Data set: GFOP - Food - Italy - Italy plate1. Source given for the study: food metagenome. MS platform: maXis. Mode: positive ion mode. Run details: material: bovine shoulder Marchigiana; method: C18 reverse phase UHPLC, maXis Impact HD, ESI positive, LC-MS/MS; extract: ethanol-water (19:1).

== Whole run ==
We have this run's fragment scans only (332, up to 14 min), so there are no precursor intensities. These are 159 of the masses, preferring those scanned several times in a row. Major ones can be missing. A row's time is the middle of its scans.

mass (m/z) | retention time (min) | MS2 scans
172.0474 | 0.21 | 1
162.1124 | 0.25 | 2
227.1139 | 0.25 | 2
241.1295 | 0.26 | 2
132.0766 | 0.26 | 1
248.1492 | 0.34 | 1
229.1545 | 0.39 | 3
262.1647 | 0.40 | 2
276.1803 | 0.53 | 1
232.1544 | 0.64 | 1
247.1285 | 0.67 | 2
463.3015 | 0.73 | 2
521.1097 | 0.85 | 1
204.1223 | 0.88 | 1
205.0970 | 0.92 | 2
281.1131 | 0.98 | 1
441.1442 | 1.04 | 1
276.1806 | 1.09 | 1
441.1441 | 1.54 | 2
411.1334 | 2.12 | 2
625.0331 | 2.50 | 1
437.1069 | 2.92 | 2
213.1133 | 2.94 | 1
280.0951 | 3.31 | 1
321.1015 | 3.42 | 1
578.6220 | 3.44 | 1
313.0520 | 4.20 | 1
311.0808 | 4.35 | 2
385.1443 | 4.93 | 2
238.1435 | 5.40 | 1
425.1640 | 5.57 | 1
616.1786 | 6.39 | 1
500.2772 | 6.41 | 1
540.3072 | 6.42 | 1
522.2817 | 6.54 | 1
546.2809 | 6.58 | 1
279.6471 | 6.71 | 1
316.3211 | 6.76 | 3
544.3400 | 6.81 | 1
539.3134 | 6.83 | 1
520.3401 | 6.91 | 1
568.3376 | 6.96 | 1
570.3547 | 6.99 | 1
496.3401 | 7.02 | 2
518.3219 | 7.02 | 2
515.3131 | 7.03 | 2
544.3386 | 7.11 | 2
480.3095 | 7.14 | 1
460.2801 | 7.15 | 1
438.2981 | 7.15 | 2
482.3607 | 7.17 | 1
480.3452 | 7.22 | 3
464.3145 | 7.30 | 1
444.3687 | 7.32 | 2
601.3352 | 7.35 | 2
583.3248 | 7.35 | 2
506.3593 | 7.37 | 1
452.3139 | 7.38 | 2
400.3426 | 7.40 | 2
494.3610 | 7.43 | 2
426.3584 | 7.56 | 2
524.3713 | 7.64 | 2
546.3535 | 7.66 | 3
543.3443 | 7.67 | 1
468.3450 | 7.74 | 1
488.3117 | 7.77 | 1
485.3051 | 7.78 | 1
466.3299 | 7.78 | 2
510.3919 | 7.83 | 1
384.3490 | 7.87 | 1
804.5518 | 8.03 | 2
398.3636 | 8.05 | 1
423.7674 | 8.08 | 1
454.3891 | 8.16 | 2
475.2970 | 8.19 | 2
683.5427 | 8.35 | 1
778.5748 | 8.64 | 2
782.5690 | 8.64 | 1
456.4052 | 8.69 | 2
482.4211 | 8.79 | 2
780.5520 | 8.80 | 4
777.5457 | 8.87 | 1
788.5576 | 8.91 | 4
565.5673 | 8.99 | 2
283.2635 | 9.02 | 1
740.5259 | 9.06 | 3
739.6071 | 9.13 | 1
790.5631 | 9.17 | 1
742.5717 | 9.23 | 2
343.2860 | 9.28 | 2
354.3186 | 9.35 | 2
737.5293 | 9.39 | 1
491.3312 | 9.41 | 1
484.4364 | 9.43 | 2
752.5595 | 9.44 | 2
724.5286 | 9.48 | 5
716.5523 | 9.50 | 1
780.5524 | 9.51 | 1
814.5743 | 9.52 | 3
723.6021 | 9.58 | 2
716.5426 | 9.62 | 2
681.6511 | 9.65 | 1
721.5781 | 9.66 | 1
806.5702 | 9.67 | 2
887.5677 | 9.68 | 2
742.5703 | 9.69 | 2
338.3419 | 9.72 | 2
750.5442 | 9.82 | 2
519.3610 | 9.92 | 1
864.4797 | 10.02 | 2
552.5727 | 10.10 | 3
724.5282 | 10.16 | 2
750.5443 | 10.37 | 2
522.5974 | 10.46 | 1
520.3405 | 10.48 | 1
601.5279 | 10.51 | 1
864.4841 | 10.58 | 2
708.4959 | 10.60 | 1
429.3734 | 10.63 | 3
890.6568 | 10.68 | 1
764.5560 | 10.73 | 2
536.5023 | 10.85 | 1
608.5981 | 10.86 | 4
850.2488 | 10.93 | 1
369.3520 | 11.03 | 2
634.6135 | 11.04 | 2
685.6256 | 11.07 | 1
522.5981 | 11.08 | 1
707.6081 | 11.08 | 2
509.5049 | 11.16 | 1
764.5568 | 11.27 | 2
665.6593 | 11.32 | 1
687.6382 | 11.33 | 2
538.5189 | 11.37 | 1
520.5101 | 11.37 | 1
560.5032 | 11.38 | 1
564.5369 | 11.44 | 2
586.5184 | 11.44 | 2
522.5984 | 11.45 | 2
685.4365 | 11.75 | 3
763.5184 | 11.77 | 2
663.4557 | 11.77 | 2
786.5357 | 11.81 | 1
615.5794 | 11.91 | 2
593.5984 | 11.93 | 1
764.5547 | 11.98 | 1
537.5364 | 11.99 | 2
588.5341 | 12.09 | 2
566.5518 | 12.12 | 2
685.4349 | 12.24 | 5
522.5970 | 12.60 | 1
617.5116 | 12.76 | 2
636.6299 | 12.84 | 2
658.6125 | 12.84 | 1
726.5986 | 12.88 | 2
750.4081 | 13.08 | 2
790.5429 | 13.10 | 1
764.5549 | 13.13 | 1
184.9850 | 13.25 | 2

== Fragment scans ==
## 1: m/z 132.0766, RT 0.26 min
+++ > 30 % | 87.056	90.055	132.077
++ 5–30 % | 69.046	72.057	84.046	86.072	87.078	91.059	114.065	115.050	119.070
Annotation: Putatively Creatine (C4H9N3O2, [M+H]+): CN(CC(=O)O)C(=N)N

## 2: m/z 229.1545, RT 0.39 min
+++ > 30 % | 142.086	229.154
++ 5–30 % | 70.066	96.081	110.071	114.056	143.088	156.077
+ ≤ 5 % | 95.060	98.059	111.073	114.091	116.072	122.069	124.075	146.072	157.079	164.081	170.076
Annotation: [M]+ of C11H21N2O3, probably Tmap, CC(C(=O)N1CCCC1C(=O)[O-])[N+](C)(C)C.
Candidates for C11H20N2O3 [M]+, with the chance of each:
  Tmap, CC(C(=O)N1CCCC1C(=O)[O-])[N+](C)(C)C (0.77)
  not listed (0.23)

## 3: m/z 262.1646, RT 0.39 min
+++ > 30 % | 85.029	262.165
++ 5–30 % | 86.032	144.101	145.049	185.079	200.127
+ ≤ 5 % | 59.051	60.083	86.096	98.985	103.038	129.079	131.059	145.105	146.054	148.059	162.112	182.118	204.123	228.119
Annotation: Fragments are those of a acylcarnitine. Mass fits CAR 5:0;O, C12H23NO5, as [M+H]+. Only the carbons, unsaturation and extra oxygens of the chain are known.

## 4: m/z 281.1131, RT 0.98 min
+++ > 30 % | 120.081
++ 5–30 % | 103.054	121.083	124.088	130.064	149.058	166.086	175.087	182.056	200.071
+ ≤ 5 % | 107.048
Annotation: [M+H]+ of C13H16N2O5. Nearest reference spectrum Asp-Phe, c1ccc(CC(NC(=O)C(N)CC(=O)O)C(=O)O)cc1; the fit is partial, so an isomer is as likely.

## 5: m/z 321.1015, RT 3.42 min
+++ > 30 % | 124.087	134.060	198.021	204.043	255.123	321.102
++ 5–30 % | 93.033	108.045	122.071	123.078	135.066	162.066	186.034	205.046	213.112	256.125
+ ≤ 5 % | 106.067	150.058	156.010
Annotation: N4-Acetylsulfamethazine, C14H16N4O3S, [M+H]+, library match (level 2). SMILES CC(=O)Nc1ccc(S(=O)(=O)Nc2nc(C)cc(C)n2)cc1 Stereochemistry is not determined.

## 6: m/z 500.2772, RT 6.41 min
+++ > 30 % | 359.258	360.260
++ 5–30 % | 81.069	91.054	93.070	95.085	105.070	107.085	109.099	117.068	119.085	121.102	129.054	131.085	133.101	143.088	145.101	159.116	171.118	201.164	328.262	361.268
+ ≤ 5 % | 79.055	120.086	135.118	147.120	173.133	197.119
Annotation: Lipid: LPE 20:5 (C25H42NO7P, [M+H]+).

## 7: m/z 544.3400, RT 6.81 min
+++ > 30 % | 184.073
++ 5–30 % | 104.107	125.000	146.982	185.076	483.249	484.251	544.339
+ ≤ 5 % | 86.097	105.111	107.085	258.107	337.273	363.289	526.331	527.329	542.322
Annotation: [M+H]+ of LPC 20:4, C28H50NO7P.

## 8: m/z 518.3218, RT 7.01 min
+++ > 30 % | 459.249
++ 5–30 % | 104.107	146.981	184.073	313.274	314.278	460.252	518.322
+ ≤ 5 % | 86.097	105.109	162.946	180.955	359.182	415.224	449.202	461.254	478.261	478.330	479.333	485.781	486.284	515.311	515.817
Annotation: Tentative: LPC 16:0 (C24H50NO7P, [M+Na]+).

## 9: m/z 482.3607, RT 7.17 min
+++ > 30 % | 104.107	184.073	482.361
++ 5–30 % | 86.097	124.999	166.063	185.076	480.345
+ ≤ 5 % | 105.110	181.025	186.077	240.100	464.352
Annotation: Probably LPC O-16:0, C24H52NO6P, as [M+H]+.

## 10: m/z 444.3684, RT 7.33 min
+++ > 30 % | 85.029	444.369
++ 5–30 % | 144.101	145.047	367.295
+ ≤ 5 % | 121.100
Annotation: Lipid: CAR 18:0;O (C25H49NO5, [M+H]+). Only the carbons, unsaturation and extra oxygens of the chain are known.

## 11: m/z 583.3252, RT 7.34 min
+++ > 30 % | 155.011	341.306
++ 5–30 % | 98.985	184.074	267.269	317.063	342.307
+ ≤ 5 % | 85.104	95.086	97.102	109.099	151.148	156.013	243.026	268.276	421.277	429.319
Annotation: Probably LPI 18:0, C27H53O12P, as [M+H-H2O]+.

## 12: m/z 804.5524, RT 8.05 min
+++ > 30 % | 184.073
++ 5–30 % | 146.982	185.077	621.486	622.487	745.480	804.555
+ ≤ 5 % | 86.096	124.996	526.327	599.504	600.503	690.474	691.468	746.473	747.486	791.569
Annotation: [M+H]+ of PC 38:7, C46H78NO8P.

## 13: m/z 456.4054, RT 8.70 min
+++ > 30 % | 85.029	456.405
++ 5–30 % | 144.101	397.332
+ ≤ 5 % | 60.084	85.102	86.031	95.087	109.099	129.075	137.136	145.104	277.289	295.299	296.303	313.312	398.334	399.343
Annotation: Lipid: CAR 20:0 (C27H53NO4, [M+H]+).

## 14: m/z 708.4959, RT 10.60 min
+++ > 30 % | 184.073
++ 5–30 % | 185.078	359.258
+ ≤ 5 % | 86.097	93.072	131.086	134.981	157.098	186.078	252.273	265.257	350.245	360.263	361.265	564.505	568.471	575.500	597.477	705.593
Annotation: Lipid: PC O-32:6 (C40H70NO7P, [M+H]+). Sum composition; the individual chains are not resolved.

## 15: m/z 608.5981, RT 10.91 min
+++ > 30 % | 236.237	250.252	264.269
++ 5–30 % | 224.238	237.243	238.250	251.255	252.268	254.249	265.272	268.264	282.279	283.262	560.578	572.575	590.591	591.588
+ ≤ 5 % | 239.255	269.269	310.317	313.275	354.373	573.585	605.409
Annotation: ceramide; Cer 39:1;O2; C39H77NO3; [M+H]+. Only the total of carbons and double bonds is known.

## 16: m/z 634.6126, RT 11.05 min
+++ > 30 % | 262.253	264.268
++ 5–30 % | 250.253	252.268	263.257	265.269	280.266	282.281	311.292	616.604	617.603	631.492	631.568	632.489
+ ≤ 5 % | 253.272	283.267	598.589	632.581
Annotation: Level 3: Cer 41:2;O2 | C41H79NO3 | [M+H]+.

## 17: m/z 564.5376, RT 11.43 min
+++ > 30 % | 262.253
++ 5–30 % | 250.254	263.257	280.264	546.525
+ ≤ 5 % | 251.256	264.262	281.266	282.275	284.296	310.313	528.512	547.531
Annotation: A weak lead: Cer 36:2;O2, C36H69NO3, [M+H]+.

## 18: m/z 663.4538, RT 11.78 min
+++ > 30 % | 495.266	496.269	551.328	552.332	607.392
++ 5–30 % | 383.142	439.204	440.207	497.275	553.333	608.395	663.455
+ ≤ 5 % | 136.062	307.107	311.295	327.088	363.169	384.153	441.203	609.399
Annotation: Tris(2,4-di-tert-butylphenyl)phosphate, C42H63O4P, [M+H]+, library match (level 2). SMILES CC(C)(C)c1ccc(OP(=O)(Oc2ccc(C(C)(C)C)cc2C(C)(C)C)Oc2ccc(C(C)(C)C)cc2C(C)(C)C)c(C(C)(C)C)c1 Regioisomers cannot be ruled out by MS2.

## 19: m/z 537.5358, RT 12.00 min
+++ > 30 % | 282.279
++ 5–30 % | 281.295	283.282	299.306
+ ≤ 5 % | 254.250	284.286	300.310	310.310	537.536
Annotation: Tentatively N-[2-(hexadecanoylamino)ethyl]hexadecanamide, CCCCCCCCCCCCCCCC(=O)NCCNC(=O)CCCCCCCCCCCCCCC or a related isomer (C34H68N2O2, [M+H]+).

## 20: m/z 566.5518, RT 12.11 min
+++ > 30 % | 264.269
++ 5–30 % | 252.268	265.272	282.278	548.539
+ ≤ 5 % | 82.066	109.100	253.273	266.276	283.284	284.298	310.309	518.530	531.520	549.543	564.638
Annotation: ceramide; Cer 18:1;O2/18:0; C36H71NO3; [M+H]+. Double-bond positions are not determined.

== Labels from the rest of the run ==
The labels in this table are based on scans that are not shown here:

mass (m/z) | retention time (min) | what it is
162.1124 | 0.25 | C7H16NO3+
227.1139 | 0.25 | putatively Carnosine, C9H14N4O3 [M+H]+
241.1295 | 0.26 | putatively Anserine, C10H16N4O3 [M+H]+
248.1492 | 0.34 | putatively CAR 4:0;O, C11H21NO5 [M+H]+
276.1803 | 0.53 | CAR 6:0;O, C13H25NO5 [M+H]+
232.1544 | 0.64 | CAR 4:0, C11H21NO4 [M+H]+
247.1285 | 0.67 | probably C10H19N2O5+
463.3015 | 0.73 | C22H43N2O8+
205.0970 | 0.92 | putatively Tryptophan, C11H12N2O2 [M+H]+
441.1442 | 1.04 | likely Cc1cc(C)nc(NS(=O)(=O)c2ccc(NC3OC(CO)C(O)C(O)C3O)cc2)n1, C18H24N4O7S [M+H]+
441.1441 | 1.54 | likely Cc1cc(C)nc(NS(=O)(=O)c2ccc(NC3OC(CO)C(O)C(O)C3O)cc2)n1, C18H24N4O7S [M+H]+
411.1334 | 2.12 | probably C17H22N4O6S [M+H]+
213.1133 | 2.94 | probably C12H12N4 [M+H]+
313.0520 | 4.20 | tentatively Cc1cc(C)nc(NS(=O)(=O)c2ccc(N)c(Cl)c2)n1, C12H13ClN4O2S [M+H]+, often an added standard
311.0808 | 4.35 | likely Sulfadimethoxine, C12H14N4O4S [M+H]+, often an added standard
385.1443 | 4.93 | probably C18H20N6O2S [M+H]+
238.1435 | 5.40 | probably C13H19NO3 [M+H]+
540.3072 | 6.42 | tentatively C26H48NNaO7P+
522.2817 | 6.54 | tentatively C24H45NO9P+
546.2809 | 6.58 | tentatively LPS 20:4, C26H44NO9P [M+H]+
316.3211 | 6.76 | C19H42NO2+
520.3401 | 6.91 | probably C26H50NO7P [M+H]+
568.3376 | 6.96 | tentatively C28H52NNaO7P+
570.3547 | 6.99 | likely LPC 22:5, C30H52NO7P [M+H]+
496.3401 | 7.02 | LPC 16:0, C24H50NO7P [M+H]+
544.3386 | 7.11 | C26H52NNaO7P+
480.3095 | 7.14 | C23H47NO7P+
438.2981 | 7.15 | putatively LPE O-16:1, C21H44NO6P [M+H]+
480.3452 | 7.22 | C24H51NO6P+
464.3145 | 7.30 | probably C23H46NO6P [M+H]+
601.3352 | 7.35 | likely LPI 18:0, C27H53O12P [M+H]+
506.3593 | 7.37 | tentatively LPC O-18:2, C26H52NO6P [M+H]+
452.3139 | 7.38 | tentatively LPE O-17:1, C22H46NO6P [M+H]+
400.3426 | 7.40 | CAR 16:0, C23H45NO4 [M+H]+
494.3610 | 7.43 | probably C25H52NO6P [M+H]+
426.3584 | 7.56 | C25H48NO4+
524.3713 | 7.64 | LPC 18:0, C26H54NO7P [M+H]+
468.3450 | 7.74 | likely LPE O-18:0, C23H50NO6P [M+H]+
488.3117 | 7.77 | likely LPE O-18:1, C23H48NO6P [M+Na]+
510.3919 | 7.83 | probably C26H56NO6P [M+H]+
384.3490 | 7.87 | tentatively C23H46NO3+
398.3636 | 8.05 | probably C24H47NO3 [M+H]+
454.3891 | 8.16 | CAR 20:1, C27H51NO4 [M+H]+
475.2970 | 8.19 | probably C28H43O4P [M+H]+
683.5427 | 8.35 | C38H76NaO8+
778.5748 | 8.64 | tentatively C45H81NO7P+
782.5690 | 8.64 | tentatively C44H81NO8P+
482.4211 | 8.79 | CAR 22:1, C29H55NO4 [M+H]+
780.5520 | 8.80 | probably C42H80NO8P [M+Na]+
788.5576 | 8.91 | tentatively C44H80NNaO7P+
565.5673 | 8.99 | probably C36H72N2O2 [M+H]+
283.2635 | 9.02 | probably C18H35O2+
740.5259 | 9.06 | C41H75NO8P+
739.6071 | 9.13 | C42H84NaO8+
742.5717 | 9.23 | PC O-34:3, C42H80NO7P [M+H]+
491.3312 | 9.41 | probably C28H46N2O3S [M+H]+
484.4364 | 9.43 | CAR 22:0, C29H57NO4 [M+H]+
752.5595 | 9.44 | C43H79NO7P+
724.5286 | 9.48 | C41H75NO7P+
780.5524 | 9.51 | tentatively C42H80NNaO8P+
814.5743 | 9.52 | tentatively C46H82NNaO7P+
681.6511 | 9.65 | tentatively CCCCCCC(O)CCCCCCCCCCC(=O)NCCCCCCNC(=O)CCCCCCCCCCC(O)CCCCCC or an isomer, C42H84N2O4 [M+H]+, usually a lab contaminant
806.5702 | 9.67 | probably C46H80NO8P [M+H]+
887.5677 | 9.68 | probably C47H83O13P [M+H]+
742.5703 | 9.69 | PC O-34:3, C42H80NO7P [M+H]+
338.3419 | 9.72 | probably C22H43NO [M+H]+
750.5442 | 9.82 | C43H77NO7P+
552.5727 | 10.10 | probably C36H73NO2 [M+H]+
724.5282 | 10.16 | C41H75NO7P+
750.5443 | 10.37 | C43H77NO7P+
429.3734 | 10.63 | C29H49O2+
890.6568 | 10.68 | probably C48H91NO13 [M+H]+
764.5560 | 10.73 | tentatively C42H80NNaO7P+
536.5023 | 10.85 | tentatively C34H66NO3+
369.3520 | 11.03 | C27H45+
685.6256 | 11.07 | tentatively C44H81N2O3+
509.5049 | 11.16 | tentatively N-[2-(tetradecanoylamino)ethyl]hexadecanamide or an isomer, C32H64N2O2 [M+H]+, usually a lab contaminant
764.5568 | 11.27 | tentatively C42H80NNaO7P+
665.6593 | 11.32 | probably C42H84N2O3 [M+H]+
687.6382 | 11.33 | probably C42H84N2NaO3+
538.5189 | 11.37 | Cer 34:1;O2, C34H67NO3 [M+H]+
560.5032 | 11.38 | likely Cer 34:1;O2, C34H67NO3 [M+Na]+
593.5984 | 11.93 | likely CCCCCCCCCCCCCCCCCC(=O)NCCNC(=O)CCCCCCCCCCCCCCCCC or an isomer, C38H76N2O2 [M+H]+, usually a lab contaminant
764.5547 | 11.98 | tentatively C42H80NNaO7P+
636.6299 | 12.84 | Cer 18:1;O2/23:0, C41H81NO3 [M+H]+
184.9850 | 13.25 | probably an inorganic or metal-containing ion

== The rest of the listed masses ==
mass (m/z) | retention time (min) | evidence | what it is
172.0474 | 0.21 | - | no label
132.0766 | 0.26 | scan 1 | putatively Creatine, C4H9N3O2 [M+H]+
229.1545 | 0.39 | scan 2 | likely Tmap, C11H21N2O3 [M]+
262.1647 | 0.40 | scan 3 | CAR 5:0;O, C12H23NO5 [M+H]+
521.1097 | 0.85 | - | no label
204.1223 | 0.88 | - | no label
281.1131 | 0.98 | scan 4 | tentatively Asp-Phe or an isomer, C13H16N2O5 [M+H]+
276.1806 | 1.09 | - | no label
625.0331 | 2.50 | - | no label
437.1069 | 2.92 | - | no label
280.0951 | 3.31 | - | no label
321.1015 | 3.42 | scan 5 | putatively N4-Acetylsulfamethazine, C14H16N4O3S [M+H]+
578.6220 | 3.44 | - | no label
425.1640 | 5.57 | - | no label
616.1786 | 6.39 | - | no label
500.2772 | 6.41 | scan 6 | LPE 20:5, C25H42NO7P [M+H]+
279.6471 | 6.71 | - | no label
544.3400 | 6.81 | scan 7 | LPC 20:4, C28H50NO7P [M+H]+
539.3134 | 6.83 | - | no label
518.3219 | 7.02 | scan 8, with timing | probably [M+Na]+ of the molecule that gives 496.3401 (LPC 16:0)
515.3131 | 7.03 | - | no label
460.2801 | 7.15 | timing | probably [M+Na]+ of the molecule that gives 438.2981 (putatively LPE O-16:1)
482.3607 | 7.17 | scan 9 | likely LPC O-16:0, C24H52NO6P [M+H]+
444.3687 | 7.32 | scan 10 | CAR 18:0;O, C25H49NO5 [M+H]+
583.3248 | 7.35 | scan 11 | likely LPI 18:0, C27H53O12P [M+H-H2O]+
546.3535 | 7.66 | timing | probably [M+Na]+ of the molecule that gives 524.3713 (LPC 18:0)
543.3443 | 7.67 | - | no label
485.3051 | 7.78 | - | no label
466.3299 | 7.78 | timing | probably [M+H]+ of the molecule that gives 488.3117 (likely LPE O-18:1)
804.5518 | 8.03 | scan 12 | PC 38:7, C46H78NO8P [M+H]+
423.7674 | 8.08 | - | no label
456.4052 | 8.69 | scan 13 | CAR 20:0, C27H53NO4 [M+H]+
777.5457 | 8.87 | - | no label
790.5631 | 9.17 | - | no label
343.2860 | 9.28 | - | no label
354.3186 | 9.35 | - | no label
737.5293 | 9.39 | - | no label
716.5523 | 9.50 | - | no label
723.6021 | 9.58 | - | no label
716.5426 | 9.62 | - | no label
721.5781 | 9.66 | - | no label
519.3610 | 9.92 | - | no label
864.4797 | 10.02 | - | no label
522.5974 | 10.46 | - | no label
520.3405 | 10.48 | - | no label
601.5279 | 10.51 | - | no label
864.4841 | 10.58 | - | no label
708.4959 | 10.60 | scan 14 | PC O-32:6, C40H70NO7P [M+H]+
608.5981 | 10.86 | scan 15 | Cer 39:1;O2, C39H77NO3 [M+H]+
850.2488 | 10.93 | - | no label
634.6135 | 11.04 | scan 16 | Cer 41:2;O2, C41H79NO3 [M+H]+
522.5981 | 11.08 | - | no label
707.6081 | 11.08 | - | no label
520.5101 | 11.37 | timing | probably [M+H-H2O]+ of the molecule that gives 538.5189 (Cer 34:1;O2)
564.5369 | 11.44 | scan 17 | tentatively Cer 36:2;O2, C36H69NO3 [M+H]+
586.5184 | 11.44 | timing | probably [M+Na]+ of the molecule that gives 564.5369 (tentatively Cer 36:2;O2)
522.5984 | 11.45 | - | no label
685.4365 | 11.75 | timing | probably [M+Na]+ of the molecule that gives 663.4557 (putatively Tris(2,4-di-tert-butylphenyl)phosphate), usually a lab contaminant
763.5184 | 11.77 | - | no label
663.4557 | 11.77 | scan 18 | putatively Tris(2,4-di-tert-butylphenyl)phosphate, C42H63O4P [M+H]+, usually a lab contaminant
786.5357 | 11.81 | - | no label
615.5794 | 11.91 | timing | probably [M+Na]+ of the molecule that gives 593.5984 (C38H76N2O2), usually a lab contaminant
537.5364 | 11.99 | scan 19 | tentatively N-[2-(hexadecanoylamino)ethyl]hexadecanamide or an isomer, C34H68N2O2 [M+H]+, usually a lab contaminant
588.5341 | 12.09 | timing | probably [M+Na]+ of the molecule that gives 566.5518 (Cer 18:1;O2/18:0)
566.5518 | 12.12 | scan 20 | Cer 18:1;O2/18:0, C36H71NO3 [M+H]+
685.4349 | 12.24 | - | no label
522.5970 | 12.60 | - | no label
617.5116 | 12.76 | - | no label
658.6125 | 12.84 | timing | probably [M+Na]+ of the molecule that gives 636.6299 (Cer 18:1;O2/23:0)
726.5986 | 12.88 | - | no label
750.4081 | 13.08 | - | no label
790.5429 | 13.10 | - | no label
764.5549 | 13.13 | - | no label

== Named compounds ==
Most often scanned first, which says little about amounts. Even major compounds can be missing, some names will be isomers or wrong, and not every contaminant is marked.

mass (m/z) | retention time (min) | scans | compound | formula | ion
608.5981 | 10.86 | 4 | Cer 39:1;O2 | C39H77NO3 | [M+H]+
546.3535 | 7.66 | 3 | LPC 18:0 | C26H54NO7P | probably [M+Na]+
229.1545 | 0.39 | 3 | likely Tmap | C11H21N2O3 | [M]+
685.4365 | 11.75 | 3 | putatively Tris(2,4-di-tert-butylphenyl)phosphate, usually a lab contaminant | C42H63O4P | probably [M+Na]+
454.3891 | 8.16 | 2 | CAR 20:1 | C27H51NO4 | [M+H]+
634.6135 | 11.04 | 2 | Cer 41:2;O2 | C41H79NO3 | [M+H]+
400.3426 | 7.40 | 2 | CAR 16:0 | C23H45NO4 | [M+H]+
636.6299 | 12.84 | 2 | Cer 18:1;O2/23:0 | C41H81NO3 | [M+H]+
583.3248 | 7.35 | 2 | likely LPI 18:0 | C27H53O12P | [M+H-H2O]+
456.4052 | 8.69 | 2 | CAR 20:0 | C27H53NO4 | [M+H]+
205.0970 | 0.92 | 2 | putatively Tryptophan | C11H12N2O2 | [M+H]+
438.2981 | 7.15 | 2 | putatively LPE O-16:1 | C21H44NO6P | [M+H]+
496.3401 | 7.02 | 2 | LPC 16:0 | C24H50NO7P | [M+H]+
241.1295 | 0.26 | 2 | putatively Anserine | C10H16N4O3 | [M+H]+
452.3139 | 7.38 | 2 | tentatively LPE O-17:1 | C22H46NO6P | [M+H]+
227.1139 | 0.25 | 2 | putatively Carnosine | C9H14N4O3 | [M+H]+
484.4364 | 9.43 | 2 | CAR 22:0 | C29H57NO4 | [M+H]+
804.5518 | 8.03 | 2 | PC 38:7 | C46H78NO8P | [M+H]+
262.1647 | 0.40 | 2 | CAR 5:0;O | C12H23NO5 | [M+H]+
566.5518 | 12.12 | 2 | Cer 18:1;O2/18:0 | C36H71NO3 | [M+H]+
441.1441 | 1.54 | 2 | likely Cc1cc(C)nc(NS(=O)(=O)c2ccc(NC3OC(CO)C(O)C(O)C3O)cc2)n1 | C18H24N4O7S | [M+H]+
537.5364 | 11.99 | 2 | tentatively N-[2-(hexadecanoylamino)ethyl]hexadecanamide or an isomer, usually a lab contaminant | C34H68N2O2 | [M+H]+
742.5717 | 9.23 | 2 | PC O-34:3 | C42H80NO7P | [M+H]+
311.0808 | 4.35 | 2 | likely Sulfadimethoxine, often an added standard | C12H14N4O4S | [M+H]+
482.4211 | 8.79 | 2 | CAR 22:1 | C29H55NO4 | [M+H]+
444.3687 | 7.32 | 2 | CAR 18:0;O | C25H49NO5 | [M+H]+
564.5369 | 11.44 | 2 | tentatively Cer 36:2;O2 | C36H69NO3 | [M+H]+
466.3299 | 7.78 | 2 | likely LPE O-18:1 | C23H48NO6P | probably [M+H]+
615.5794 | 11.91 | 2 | likely CCCCCCCCCCCCCCCCCC(=O)NCCNC(=O)CCCCCCCCCCCCCCCCC or an isomer, usually a lab contaminant | C38H76N2O2 | probably [M+Na]+
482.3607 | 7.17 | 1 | likely LPC O-16:0 | C24H52NO6P | [M+H]+
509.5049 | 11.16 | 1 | tentatively N-[2-(tetradecanoylamino)ethyl]hexadecanamide or an isomer, usually a lab contaminant | C32H64N2O2 | [M+H]+
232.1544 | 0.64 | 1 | CAR 4:0 | C11H21NO4 | [M+H]+
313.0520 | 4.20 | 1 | tentatively Cc1cc(C)nc(NS(=O)(=O)c2ccc(N)c(Cl)c2)n1, often an added standard | C12H13ClN4O2S | [M+H]+
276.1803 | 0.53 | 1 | CAR 6:0;O | C13H25NO5 | [M+H]+
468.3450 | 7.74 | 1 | likely LPE O-18:0 | C23H50NO6P | [M+H]+
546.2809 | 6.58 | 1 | tentatively LPS 20:4 | C26H44NO9P | [M+H]+
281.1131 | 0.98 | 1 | tentatively Asp-Phe or an isomer | C13H16N2O5 | [M+H]+
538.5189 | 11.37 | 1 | Cer 34:1;O2 | C34H67NO3 | [M+H]+
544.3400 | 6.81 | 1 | LPC 20:4 | C28H50NO7P | [M+H]+
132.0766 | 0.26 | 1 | putatively Creatine | C4H9N3O2 | [M+H]+
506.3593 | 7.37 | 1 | tentatively LPC O-18:2 | C26H52NO6P | [M+H]+
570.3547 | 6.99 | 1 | likely LPC 22:5 | C30H52NO7P | [M+H]+
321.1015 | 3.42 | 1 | putatively N4-Acetylsulfamethazine | C14H16N4O3S | [M+H]+
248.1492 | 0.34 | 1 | putatively CAR 4:0;O | C11H21NO5 | [M+H]+
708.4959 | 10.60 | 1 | PC O-32:6 | C40H70NO7P | [M+H]+
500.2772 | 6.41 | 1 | LPE 20:5 | C25H42NO7P | [M+H]+
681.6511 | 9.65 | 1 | tentatively CCCCCCC(O)CCCCCCCCCCC(=O)NCCCCCCNC(=O)CCCCCCCCCCC(O)CCCCCC or an isomer, usually a lab contaminant | C42H84N2O4 | [M+H]+